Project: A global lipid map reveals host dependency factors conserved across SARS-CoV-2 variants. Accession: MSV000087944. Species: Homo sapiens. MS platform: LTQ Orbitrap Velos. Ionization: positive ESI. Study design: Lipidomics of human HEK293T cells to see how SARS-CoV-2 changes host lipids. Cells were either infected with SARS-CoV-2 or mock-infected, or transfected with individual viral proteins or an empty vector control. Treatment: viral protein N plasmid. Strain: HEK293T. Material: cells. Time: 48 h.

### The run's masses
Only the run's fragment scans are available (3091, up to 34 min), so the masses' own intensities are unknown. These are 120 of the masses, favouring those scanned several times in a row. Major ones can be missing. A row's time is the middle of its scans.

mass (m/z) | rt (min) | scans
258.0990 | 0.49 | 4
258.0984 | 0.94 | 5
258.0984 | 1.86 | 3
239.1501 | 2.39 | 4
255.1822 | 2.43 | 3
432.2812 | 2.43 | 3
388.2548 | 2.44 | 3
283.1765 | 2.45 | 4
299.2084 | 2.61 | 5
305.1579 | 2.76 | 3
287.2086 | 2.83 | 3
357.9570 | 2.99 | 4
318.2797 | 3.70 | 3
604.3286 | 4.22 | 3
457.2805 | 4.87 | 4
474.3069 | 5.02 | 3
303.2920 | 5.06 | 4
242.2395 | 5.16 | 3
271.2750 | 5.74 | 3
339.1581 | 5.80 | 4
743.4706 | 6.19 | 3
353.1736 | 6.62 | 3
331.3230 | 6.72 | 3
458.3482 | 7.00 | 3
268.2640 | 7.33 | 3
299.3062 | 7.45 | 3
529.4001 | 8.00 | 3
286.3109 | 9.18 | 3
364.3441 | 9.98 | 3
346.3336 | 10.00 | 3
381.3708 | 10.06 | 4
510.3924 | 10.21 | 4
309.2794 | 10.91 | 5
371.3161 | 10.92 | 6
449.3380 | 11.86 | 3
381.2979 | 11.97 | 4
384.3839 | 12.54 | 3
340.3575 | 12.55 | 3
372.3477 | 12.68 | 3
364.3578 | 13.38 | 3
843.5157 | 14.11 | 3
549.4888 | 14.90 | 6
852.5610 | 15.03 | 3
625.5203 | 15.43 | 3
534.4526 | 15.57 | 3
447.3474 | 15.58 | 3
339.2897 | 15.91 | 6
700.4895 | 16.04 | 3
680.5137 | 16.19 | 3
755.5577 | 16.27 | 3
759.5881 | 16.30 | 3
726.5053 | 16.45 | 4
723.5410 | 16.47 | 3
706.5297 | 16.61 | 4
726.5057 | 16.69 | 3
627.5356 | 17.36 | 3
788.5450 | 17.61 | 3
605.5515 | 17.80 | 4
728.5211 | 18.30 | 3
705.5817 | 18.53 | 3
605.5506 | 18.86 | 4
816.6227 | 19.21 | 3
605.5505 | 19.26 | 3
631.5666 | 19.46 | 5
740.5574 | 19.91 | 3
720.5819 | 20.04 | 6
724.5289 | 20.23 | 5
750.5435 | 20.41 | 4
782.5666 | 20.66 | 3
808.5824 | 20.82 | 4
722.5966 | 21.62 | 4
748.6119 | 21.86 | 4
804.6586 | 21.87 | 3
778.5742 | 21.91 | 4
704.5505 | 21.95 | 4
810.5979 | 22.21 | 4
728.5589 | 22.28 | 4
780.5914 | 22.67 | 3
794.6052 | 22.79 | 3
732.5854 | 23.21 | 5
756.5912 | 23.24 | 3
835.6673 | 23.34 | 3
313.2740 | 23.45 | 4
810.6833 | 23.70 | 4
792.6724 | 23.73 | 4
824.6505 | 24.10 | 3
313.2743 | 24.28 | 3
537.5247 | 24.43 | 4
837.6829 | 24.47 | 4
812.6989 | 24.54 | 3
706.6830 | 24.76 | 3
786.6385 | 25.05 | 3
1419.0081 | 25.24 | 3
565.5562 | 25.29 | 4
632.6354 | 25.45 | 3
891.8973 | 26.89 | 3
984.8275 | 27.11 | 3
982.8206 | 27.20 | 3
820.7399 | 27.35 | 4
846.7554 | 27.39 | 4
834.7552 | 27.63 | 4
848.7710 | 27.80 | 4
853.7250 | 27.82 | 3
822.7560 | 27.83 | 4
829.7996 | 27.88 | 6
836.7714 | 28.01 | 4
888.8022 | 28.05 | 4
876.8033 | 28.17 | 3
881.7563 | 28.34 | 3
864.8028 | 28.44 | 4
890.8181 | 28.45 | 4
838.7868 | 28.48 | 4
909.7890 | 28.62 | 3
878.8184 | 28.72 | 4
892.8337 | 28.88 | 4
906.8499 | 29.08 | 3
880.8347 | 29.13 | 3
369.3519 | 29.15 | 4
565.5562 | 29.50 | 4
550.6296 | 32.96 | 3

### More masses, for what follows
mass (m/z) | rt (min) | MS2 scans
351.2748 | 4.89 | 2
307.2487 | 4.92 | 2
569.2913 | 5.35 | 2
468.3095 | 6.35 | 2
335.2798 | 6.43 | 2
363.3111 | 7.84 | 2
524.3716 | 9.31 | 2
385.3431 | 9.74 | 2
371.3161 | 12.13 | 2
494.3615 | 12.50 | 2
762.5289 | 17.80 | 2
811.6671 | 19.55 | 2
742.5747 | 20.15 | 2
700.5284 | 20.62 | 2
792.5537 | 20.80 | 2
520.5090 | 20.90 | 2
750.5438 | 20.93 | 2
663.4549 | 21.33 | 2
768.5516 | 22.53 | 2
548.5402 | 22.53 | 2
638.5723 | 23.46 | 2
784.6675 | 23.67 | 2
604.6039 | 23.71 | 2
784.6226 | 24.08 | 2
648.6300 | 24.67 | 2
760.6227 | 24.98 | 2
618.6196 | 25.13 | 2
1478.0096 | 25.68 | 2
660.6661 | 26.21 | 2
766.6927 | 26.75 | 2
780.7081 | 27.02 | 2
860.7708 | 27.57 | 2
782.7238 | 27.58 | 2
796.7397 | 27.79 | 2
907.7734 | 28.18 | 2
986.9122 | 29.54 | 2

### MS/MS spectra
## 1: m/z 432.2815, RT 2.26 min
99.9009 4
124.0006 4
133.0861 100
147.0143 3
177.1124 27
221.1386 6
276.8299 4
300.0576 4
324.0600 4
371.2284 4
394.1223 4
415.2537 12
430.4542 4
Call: Likely Nonaethylene glycol, OCCOCCOCCOCCOCCOCCOCCOCCOCCO (C18H38O10, [M+NH4]+). Likely class: Organooxygen compounds.
Fragment ions:
133.0861 = C6H13O3+ (piece *CCOCCOCCO)
177.1124 = C8H17O4+ (piece *CCOCCOCCOCCO)
221.1386 = C10H21O5+ (piece *CCOCCOCCOCCOCCO)
371.2284 = C16H35O9+ (piece *OCCOCCOCCOCCOCCOCCOCCOCCO)
415.2537 = C18H39O10+ (NH3 lost)
Ranked candidates for C18H38O10 [M+NH4]+:
Nonaethylene glycol, OCCOCCOCCOCCOCCOCCOCCOCCOCCO: 90%
none of these: 10%

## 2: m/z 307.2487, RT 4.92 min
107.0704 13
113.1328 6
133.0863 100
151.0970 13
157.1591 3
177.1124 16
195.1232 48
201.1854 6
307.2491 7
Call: Likely CCCCCCCCOCCOCCOCCOCCO (C16H34O5, [M+H]+).
Fragment ions:
107.0704 = C4H11O3+ (piece *OCCOCCO)
113.1328 = C8H17+ (piece *CCCCCCCC)
133.0863 = C6H13O3+ (piece *CCOCCOCCO)
151.0970 = C6H15O4+ (piece *OCCOCCOCCO)
177.1124 = C8H17O4+ (piece *CCOCCOCCOCCO)
195.1232 = C8H19O5+ (piece *OCCOCCOCCOCCO)
201.1854 = C12H25O2+ (piece *CCOCCOCCCCCCCC)
307.2491 = C16H35O5+ precursor
Ranked candidates for C16H34O5 [M+H]+:
CCCCCCCCOCCOCCOCCOCCO: 82%
none of these: 18%

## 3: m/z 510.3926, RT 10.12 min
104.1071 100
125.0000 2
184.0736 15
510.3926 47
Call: Likely the lipid LPC O-18:0 (C26H56NO6P, [M+H]+).
Fragment ions:
104.1071 = C5H14NO+
184.0736 = C5H15NO4P+
510.3926 = C26H57NO6P+ precursor

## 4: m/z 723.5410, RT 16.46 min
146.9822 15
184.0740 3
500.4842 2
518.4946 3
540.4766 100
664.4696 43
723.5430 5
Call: Lipid SM 34:2;O2 (C39H77N2O6P, [M+Na]+); chains and positions are not fixed.
Fragment ions:
146.9822 = C2H5NaO4P+
664.4696 = C36H68NNaO6P+ (C3H9N lost)
723.5430 = C39H77N2NaO6P+ precursor

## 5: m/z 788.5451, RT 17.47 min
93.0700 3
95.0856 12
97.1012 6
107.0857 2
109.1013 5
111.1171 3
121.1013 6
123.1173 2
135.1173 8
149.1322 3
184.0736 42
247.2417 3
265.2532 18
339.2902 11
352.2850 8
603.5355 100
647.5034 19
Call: PS 36:2, C42H78NO10P, [M+H]+; phosphatidylserine by its class-specific fragments.
Fragment ions:
95.0856 = C7H11+
97.1012 = C7H13+
109.1013 = C8H13+
121.1013 = C9H13+
135.1173 = C10H15+
265.2532 = C18H33O+
339.2902 = C21H39O3+
352.2850 = C21H38NO3+
603.5355 = C39H71O4+
647.5034 = C36H72O7P+

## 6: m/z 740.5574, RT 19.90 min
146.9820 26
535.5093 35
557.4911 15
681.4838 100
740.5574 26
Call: Tentatively the lipid PC O-32:1 (C40H80NO7P, [M+Na]+).
Fragment ions:
146.9820 = C2H5NaO4P+
535.5093 = C35H67O3+
557.4911 = C35H66NaO3+
681.4838 = C37H71NaO7P+ (C3H9N lost)
740.5574 = C40H80NNaO7P+ precursor

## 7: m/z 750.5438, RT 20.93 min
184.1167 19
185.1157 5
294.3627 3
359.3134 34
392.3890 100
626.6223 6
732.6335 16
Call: Tentatively the lipid PE 38:4 (C43H78NO8P, [M+H-H2O]+). A better scan would help confirm this.
Fragment ions:
392.3890 = C26H50NO+

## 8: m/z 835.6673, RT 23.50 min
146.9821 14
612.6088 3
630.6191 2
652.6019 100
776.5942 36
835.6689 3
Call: Lipid SM 42:2;O2 (C47H93N2O6P, [M+Na]+); chains and positions are not fixed.
Fragment ions:
146.9821 = C2H5NaO4P+
776.5942 = C44H84NNaO6P+ (C3H9N lost)
835.6689 = C47H93N2NaO6P+ precursor

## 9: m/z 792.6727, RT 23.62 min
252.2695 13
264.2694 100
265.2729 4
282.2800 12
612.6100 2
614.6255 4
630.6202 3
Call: Likely the lipid HexCer 42:2;O2 (C48H91NO8, [M+H-H2O]+).
Fragment ions:
252.2695 = C17H34N+
264.2694 = C18H34N+
282.2800 = C18H36NO+
614.6255 = C42H80NO+

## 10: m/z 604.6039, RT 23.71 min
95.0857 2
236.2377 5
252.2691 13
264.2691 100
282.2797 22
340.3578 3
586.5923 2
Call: Level 3: Cer 18:1;O2/22:0 | C40H79NO3 | [M+H-H2O]+.
Fragment ions:
236.2377 = C16H30N+
252.2691 = C17H34N+
264.2691 = C18H34N+
282.2797 = C18H36NO+

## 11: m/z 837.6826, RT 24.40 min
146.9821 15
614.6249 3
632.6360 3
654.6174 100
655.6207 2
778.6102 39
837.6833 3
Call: Likely the lipid SM 42:1;O2 (C47H95N2O6P, [M+Na]+).
Fragment ions:
146.9821 = C2H5NaO4P+
778.6102 = C44H86NNaO6P+ (C3H9N lost)
837.6833 = C47H95N2NaO6P+ precursor

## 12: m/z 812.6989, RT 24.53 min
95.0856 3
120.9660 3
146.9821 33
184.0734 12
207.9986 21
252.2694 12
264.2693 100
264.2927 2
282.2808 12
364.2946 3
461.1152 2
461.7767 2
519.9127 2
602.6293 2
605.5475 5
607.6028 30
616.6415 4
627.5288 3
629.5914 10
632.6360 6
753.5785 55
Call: [M+H]+ of HexCer 18:1;O2/24:0, C48H93NO8 (rule-based lipid annotation). Double-bond positions are not determined.
Fragment ions:
252.2694 = C17H34N+
264.2693 = C18H34N+
607.6028 = C40H79O3+
632.6360 = C42H82NO2+

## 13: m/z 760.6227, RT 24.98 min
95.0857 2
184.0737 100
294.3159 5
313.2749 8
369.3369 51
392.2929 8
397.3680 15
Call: ether phosphatidylcholine; PC O-35:1; C43H86NO7P; [M+H]+. Only the total of carbons and double bonds is known.
Fragment ions:
184.0737 = C5H15NO4P+
294.3159 = C20H40N+
313.2749 = C19H37O3+
369.3369 = C23H45O3+
392.2929 = C20H43NO4P+
397.3680 = C25H49O3+

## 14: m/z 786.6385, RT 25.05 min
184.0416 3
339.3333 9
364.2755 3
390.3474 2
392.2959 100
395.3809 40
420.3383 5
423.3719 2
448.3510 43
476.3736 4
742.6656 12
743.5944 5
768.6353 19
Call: Likely the lipid PE O-40:2 (C45H88NO7P, [M+H]+). A better scan would help confirm this.
Fragment ions:
392.2959 = C27H38NO+
743.5944 = C43H84O7P+ (C2H5N lost)

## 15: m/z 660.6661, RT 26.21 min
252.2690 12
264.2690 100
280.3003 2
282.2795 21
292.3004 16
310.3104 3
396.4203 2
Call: Level 3: Cer 18:1;O2/26:0 | C44H87NO3 | [M+H-H2O]+. Double-bond positions are not determined.
Fragment ions:
252.2690 = C17H34N+
264.2690 = C18H34N+
282.2795 = C18H36NO+
292.3004 = C20H38N+

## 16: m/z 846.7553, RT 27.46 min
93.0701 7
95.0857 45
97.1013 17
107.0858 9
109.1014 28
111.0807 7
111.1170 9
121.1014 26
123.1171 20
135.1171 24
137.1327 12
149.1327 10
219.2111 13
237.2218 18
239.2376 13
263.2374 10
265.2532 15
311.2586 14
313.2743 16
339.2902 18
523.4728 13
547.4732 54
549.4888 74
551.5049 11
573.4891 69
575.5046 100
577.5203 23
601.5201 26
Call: Lipid: TG 50:3 (C53H96O6, [M+NH4]+).
Fragment ions:
93.0701 = C7H9+
95.0857 = C7H11+
97.1013 = C7H13+
107.0858 = C8H11+
109.1014 = C8H13+
111.0807 = C7H11O+
111.1170 = C8H15+
121.1014 = C9H13+
123.1171 = C9H15+
135.1171 = C10H15+
137.1327 = C10H17+
149.1327 = C11H17+
219.2111 = C16H27+
237.2218 = C16H29O+
239.2376 = C16H31O+
263.2374 = C18H31O+
265.2532 = C18H33O+
311.2586 = C19H35O3+
313.2743 = C19H37O3+
339.2902 = C21H39O3+
523.4728 = C33H63O4+
547.4732 = C35H63O4+
549.4888 = C35H65O4+
551.5049 = C35H67O4+
573.4891 = C37H65O4+
575.5046 = C37H67O4+
577.5203 = C37H69O4+
601.5201 = C39H69O4+

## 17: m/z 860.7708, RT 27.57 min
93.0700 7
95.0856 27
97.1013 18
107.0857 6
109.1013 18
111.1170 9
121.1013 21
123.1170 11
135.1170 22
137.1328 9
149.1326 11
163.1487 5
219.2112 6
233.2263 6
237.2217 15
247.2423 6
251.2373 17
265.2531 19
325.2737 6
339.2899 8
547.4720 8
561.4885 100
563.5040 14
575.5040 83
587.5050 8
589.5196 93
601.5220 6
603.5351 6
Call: Lipid: TG 51:3 (C54H98O6, [M+NH4]+).
Fragment ions:
93.0700 = C7H9+
95.0856 = C7H11+
97.1013 = C7H13+
107.0857 = C8H11+
109.1013 = C8H13+
111.1170 = C8H15+
121.1013 = C9H13+
123.1170 = C9H15+
135.1170 = C10H15+
137.1328 = C10H17+
149.1326 = C11H17+
163.1487 = C12H19+
219.2112 = C16H27+
233.2263 = C17H29+
237.2217 = C16H29O+
247.2423 = C18H31+
251.2373 = C17H31O+
265.2531 = C18H33O+
325.2737 = C20H37O3+
339.2899 = C21H39O3+
547.4720 = C35H63O4+
561.4885 = C36H65O4+
563.5040 = C36H67O4+
575.5040 = C37H67O4+
587.5050 = C38H67O4+
589.5196 = C38H69O4+
603.5351 = C39H71O4+

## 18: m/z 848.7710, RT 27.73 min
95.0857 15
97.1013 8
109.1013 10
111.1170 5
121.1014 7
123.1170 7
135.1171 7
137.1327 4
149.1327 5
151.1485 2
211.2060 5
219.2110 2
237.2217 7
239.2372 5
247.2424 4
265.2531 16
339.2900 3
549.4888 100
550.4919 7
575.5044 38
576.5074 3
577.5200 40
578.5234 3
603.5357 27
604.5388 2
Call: [M+NH4]+ of TG 50:2, C53H98O6 (rule-based lipid annotation). Only the total of carbons and double bonds is known.
Fragment ions:
95.0857 = C7H11+
97.1013 = C7H13+
109.1013 = C8H13+
111.1170 = C8H15+
121.1014 = C9H13+
123.1170 = C9H15+
135.1171 = C10H15+
149.1327 = C11H17+
211.2060 = C14H27O+
237.2217 = C16H29O+
239.2372 = C16H31O+
247.2424 = C18H31+
265.2531 = C18H33O+
549.4888 = C35H65O4+
575.5044 = C37H67O4+
577.5200 = C37H69O4+
603.5357 = C39H71O4+

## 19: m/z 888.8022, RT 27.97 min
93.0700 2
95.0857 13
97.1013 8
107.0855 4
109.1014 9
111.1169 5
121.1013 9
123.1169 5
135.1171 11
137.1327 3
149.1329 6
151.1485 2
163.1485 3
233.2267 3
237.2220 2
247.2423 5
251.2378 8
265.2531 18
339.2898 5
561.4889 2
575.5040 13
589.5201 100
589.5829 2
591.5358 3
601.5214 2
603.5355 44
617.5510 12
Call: triacylglycerol; TG 53:3; C56H102O6; [M+NH4]+.
Fragment ions:
95.0857 = C7H11+
97.1013 = C7H13+
109.1014 = C8H13+
111.1169 = C8H15+
121.1013 = C9H13+
123.1169 = C9H15+
135.1171 = C10H15+
149.1329 = C11H17+
247.2423 = C18H31+
251.2378 = C17H31O+
265.2531 = C18H33O+
339.2898 = C21H39O3+
575.5040 = C37H67O4+
589.5201 = C38H69O4+
603.5355 = C39H71O4+
617.5510 = C40H73O4+

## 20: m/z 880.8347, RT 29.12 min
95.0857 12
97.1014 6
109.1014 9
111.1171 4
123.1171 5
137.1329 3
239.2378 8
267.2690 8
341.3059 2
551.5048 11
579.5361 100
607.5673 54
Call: Level 3: TG 52:0 | C55H106O6 | [M+NH4]+.
Fragment ions:
95.0857 = C7H11+
97.1014 = C7H13+
109.1014 = C8H13+
123.1171 = C9H15+
239.2378 = C16H31O+
267.2690 = C18H35O+
551.5048 = C35H67O4+
579.5361 = C37H71O4+
607.5673 = C39H75O4+

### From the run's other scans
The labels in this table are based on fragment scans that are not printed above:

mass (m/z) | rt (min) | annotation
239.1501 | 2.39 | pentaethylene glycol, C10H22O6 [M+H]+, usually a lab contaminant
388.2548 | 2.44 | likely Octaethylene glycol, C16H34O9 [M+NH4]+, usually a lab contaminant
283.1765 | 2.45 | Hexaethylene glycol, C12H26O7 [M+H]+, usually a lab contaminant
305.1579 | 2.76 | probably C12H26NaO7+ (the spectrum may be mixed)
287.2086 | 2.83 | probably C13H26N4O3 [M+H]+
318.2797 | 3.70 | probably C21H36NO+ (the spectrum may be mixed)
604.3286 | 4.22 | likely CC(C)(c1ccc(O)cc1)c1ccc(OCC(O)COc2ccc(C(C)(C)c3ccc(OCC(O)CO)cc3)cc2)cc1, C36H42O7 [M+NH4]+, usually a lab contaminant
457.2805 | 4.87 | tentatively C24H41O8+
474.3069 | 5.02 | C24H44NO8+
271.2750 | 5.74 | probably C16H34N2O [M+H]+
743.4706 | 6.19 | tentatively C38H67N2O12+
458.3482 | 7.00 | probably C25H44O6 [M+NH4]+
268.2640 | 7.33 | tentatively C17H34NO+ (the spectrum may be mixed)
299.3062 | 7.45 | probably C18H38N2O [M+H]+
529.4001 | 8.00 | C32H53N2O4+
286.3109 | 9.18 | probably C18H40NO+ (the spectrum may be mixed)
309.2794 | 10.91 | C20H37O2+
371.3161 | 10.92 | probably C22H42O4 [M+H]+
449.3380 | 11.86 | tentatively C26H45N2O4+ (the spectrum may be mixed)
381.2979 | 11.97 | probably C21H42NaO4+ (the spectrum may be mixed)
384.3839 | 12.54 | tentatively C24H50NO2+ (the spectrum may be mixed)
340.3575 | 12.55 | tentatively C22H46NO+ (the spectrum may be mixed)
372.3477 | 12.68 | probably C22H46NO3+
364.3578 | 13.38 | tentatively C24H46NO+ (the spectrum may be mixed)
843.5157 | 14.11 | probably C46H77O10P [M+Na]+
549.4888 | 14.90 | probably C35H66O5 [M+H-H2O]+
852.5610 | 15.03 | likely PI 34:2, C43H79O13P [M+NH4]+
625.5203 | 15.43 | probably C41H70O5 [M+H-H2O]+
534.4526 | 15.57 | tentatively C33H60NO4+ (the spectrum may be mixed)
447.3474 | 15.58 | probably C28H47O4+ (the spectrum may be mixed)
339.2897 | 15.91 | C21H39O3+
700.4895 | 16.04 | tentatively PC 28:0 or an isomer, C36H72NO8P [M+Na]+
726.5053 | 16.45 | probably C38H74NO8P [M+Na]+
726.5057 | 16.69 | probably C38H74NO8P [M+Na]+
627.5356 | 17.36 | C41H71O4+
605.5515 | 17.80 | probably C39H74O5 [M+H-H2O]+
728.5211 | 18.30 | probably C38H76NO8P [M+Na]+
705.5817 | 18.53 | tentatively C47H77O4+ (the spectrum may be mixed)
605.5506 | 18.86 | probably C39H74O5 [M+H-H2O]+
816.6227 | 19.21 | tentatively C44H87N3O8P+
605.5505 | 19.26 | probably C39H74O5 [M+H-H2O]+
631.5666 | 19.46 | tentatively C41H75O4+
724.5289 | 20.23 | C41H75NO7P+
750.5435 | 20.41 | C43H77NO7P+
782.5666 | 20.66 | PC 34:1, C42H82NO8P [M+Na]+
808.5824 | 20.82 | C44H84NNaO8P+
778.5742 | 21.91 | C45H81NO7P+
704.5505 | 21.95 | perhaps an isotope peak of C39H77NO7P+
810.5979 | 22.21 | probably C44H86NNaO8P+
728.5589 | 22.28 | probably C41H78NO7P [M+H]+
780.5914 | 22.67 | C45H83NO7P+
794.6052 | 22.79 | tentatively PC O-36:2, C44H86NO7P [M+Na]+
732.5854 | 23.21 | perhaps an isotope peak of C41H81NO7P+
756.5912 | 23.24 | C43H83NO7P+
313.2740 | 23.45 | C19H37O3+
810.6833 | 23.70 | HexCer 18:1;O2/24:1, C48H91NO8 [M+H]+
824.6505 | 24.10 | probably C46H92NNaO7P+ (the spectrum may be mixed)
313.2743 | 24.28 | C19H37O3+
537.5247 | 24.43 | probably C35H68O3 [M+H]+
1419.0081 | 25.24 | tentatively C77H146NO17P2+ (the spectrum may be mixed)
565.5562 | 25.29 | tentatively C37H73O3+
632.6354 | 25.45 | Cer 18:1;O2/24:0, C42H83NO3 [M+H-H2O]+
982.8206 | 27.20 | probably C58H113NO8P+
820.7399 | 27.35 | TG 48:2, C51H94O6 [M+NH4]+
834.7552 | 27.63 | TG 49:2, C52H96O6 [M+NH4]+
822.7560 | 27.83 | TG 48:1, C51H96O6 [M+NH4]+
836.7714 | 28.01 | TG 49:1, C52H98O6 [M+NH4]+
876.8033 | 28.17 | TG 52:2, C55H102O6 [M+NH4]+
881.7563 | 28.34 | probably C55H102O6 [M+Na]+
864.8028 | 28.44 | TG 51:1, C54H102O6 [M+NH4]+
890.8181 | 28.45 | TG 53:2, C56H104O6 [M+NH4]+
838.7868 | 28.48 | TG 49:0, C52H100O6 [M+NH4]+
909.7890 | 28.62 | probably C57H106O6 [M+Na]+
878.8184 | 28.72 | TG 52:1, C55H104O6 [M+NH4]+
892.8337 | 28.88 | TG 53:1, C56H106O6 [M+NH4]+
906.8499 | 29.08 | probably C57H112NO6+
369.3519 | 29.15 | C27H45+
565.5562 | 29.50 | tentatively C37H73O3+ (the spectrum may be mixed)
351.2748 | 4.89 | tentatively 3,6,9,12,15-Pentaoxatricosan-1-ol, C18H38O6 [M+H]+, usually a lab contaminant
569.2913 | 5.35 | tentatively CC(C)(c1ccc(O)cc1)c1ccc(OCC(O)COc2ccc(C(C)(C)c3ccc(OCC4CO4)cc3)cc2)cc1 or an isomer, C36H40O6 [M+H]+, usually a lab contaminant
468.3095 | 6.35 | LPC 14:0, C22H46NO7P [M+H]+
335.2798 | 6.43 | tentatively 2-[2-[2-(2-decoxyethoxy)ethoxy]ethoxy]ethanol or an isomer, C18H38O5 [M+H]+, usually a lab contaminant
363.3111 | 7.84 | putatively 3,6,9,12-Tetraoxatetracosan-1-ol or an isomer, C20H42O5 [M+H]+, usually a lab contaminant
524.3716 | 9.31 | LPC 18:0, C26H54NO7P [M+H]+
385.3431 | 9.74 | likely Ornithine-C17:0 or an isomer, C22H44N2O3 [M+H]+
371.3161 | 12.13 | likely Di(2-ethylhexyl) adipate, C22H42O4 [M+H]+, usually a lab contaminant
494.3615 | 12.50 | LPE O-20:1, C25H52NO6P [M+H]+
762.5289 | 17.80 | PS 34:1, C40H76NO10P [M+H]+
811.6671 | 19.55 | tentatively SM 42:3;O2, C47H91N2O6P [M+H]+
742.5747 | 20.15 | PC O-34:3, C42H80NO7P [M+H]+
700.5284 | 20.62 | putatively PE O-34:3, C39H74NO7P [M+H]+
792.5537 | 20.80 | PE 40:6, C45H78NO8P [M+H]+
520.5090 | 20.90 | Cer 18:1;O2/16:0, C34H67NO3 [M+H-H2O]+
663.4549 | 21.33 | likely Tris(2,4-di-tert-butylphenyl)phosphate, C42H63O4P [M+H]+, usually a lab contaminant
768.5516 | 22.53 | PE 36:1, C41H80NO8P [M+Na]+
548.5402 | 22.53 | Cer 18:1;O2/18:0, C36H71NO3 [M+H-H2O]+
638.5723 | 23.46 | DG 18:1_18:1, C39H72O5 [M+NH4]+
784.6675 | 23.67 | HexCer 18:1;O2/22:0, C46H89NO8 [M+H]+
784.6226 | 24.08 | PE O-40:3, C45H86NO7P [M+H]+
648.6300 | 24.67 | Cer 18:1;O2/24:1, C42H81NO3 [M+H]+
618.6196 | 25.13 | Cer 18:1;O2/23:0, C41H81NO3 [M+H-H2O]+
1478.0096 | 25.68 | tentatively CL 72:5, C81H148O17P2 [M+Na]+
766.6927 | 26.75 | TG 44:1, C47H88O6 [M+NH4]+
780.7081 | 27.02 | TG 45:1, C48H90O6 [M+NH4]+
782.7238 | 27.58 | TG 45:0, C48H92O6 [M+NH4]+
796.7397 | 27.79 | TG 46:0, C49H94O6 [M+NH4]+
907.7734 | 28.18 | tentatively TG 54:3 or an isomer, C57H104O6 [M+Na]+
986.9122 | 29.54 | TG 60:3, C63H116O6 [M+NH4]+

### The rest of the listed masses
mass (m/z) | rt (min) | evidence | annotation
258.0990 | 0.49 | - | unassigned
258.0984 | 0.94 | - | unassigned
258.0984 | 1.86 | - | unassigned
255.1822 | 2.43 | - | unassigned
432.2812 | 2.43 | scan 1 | likely Nonaethylene glycol, C18H38O10 [M+NH4]+, usually a lab contaminant
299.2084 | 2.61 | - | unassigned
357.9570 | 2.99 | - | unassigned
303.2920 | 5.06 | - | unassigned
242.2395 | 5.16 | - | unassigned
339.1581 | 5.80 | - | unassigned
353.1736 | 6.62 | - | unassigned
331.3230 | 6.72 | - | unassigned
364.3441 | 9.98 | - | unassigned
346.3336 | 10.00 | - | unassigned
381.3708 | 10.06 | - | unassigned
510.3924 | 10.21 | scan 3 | likely LPC O-18:0, C26H56NO6P [M+H]+
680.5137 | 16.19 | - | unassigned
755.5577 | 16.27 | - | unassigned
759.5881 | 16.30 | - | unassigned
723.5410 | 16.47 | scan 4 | SM 34:2;O2, C39H77N2O6P [M+Na]+
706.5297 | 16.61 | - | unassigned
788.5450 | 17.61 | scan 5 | PS 36:2, C42H78NO10P [M+H]+
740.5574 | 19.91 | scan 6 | tentatively PC O-32:1, C40H80NO7P [M+Na]+
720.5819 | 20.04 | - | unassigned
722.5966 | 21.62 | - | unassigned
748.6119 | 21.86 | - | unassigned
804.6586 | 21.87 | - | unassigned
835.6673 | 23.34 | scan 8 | SM 42:2;O2, C47H93N2O6P [M+Na]+
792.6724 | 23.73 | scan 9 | likely HexCer 42:2;O2, C48H91NO8 [M+H-H2O]+
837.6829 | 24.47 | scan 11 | likely SM 42:1;O2, C47H95N2O6P [M+Na]+
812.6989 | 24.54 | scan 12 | HexCer 18:1;O2/24:0, C48H93NO8 [M+H]+
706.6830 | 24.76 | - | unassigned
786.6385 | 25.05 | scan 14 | likely PE O-40:2, C45H88NO7P [M+H]+
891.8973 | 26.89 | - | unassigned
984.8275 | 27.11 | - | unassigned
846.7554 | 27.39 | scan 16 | TG 50:3, C53H96O6 [M+NH4]+
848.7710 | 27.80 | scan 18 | TG 50:2, C53H98O6 [M+NH4]+
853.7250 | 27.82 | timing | probably [M+Na]+ of the molecule that gives 848.7710 (TG 50:2)
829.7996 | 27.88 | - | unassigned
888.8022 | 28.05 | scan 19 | TG 53:3, C56H102O6 [M+NH4]+
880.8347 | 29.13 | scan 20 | TG 52:0, C55H106O6 [M+NH4]+
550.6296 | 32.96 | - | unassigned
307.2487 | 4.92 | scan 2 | likely CCCCCCCCOCCOCCOCCOCCO, C16H34O5 [M+H]+, usually a lab contaminant
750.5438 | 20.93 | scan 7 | tentatively PE 38:4, C43H78NO8P [M+H-H2O]+
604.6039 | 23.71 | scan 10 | Cer 18:1;O2/22:0, C40H79NO3 [M+H-H2O]+
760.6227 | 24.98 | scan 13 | PC O-35:1, C43H86NO7P [M+H]+
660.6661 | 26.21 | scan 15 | Cer 18:1;O2/26:0, C44H87NO3 [M+H-H2O]+
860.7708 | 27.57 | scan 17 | TG 51:3, C54H98O6 [M+NH4]+

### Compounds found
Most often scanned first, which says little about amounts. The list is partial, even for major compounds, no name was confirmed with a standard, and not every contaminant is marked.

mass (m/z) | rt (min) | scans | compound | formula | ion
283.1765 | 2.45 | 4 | Hexaethylene glycol, usually a lab contaminant | C12H26O7 | [M+H]+
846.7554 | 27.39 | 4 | TG 50:3 | C53H96O6 | [M+NH4]+
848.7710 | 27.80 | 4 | TG 50:2 | C53H98O6 | [M+NH4]+
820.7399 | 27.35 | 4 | TG 48:2 | C51H94O6 | [M+NH4]+
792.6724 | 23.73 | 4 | likely HexCer 42:2;O2 | C48H91NO8 | [M+H-H2O]+
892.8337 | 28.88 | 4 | TG 53:1 | C56H106O6 | [M+NH4]+
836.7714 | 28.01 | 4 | TG 49:1 | C52H98O6 | [M+NH4]+
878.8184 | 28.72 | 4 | TG 52:1 | C55H104O6 | [M+NH4]+
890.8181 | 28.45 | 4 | TG 53:2 | C56H104O6 | [M+NH4]+
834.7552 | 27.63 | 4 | TG 49:2 | C52H96O6 | [M+NH4]+
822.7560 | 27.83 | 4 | TG 48:1 | C51H96O6 | [M+NH4]+
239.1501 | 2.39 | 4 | pentaethylene glycol, usually a lab contaminant | C10H22O6 | [M+H]+
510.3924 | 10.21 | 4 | likely LPC O-18:0 | C26H56NO6P | [M+H]+
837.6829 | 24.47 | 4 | likely SM 42:1;O2 | C47H95N2O6P | [M+Na]+
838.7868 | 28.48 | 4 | TG 49:0 | C52H100O6 | [M+NH4]+
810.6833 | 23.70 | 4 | HexCer 18:1;O2/24:1 | C48H91NO8 | [M+H]+
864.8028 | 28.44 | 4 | TG 51:1 | C54H102O6 | [M+NH4]+
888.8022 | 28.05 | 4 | TG 53:3 | C56H102O6 | [M+NH4]+
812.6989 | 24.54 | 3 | HexCer 18:1;O2/24:0 | C48H93NO8 | [M+H]+
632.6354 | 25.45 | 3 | Cer 18:1;O2/24:0 | C42H83NO3 | [M+H-H2O]+
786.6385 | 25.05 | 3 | likely PE O-40:2 | C45H88NO7P | [M+H]+
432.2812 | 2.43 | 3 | likely Nonaethylene glycol, usually a lab contaminant | C18H38O10 | [M+NH4]+
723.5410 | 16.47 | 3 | SM 34:2;O2 | C39H77N2O6P | [M+Na]+
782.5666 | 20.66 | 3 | PC 34:1 | C42H82NO8P | [M+Na]+
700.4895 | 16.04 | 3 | tentatively PC 28:0 or an isomer | C36H72NO8P | [M+Na]+
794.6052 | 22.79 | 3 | tentatively PC O-36:2 | C44H86NO7P | [M+Na]+
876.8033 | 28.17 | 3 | TG 52:2 | C55H102O6 | [M+NH4]+
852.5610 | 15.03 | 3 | likely PI 34:2 | C43H79O13P | [M+NH4]+
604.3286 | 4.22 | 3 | likely CC(C)(c1ccc(O)cc1)c1ccc(OCC(O)COc2ccc(C(C)(C)c3ccc(OCC(O)CO)cc3)cc2)cc1, usually a lab contaminant | C36H42O7 | [M+NH4]+
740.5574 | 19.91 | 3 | tentatively PC O-32:1 | C40H80NO7P | [M+Na]+
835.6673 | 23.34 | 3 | SM 42:2;O2 | C47H93N2O6P | [M+Na]+
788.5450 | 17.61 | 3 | PS 36:2 | C42H78NO10P | [M+H]+
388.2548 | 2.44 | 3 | likely Octaethylene glycol, usually a lab contaminant | C16H34O9 | [M+NH4]+
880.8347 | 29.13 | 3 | TG 52:0 | C55H106O6 | [M+NH4]+
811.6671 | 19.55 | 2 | tentatively SM 42:3;O2 | C47H91N2O6P | [M+H]+
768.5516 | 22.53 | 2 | PE 36:1 | C41H80NO8P | [M+Na]+
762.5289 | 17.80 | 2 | PS 34:1 | C40H76NO10P | [M+H]+
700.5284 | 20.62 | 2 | putatively PE O-34:3 | C39H74NO7P | [M+H]+
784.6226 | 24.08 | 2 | PE O-40:3 | C45H86NO7P | [M+H]+
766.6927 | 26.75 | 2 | TG 44:1 | C47H88O6 | [M+NH4]+
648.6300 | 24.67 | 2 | Cer 18:1;O2/24:1 | C42H81NO3 | [M+H]+
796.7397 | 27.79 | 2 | TG 46:0 | C49H94O6 | [M+NH4]+
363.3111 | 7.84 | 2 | putatively 3,6,9,12-Tetraoxatetracosan-1-ol or an isomer, usually a lab contaminant | C20H42O5 | [M+H]+
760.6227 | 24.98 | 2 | PC O-35:1 | C43H86NO7P | [M+H]+
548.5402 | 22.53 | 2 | Cer 18:1;O2/18:0 | C36H71NO3 | [M+H-H2O]+
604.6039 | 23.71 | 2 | Cer 18:1;O2/22:0 | C40H79NO3 | [M+H-H2O]+
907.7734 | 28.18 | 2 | tentatively TG 54:3 or an isomer | C57H104O6 | [M+Na]+
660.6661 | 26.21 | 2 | Cer 18:1;O2/26:0 | C44H87NO3 | [M+H-H2O]+
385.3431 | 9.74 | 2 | likely Ornithine-C17:0 or an isomer | C22H44N2O3 | [M+H]+
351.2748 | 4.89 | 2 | tentatively 3,6,9,12,15-Pentaoxatricosan-1-ol, usually a lab contaminant | C18H38O6 | [M+H]+
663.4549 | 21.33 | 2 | likely Tris(2,4-di-tert-butylphenyl)phosphate, usually a lab contaminant | C42H63O4P | [M+H]+
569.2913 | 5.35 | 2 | tentatively CC(C)(c1ccc(O)cc1)c1ccc(OCC(O)COc2ccc(C(C)(C)c3ccc(OCC4CO4)cc3)cc2)cc1 or an isomer, usually a lab contaminant | C36H40O6 | [M+H]+
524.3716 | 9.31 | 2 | LPC 18:0 | C26H54NO7P | [M+H]+
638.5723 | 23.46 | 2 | DG 18:1_18:1 | C39H72O5 | [M+NH4]+
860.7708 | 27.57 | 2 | TG 51:3 | C54H98O6 | [M+NH4]+
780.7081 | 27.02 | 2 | TG 45:1 | C48H90O6 | [M+NH4]+
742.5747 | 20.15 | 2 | PC O-34:3 | C42H80NO7P | [M+H]+
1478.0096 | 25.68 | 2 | tentatively CL 72:5 | C81H148O17P2 | [M+Na]+
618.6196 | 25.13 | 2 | Cer 18:1;O2/23:0 | C41H81NO3 | [M+H-H2O]+
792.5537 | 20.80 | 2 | PE 40:6 | C45H78NO8P | [M+H]+
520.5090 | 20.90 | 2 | Cer 18:1;O2/16:0 | C34H67NO3 | [M+H-H2O]+
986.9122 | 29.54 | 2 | TG 60:3 | C63H116O6 | [M+NH4]+
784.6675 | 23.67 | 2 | HexCer 18:1;O2/22:0 | C46H89NO8 | [M+H]+
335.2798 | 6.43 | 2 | tentatively 2-[2-[2-(2-decoxyethoxy)ethoxy]ethoxy]ethanol or an isomer, usually a lab contaminant | C18H38O5 | [M+H]+
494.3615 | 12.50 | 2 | LPE O-20:1 | C25H52NO6P | [M+H]+
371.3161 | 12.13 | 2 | likely Di(2-ethylhexyl) adipate, usually a lab contaminant | C22H42O4 | [M+H]+
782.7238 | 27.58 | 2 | TG 45:0 | C48H92O6 | [M+NH4]+
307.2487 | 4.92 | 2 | likely CCCCCCCCOCCOCCOCCOCCO, usually a lab contaminant | C16H34O5 | [M+H]+
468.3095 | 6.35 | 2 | LPC 14:0 | C22H46NO7P | [M+H]+
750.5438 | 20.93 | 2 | tentatively PE 38:4 | C43H78NO8P | [M+H-H2O]+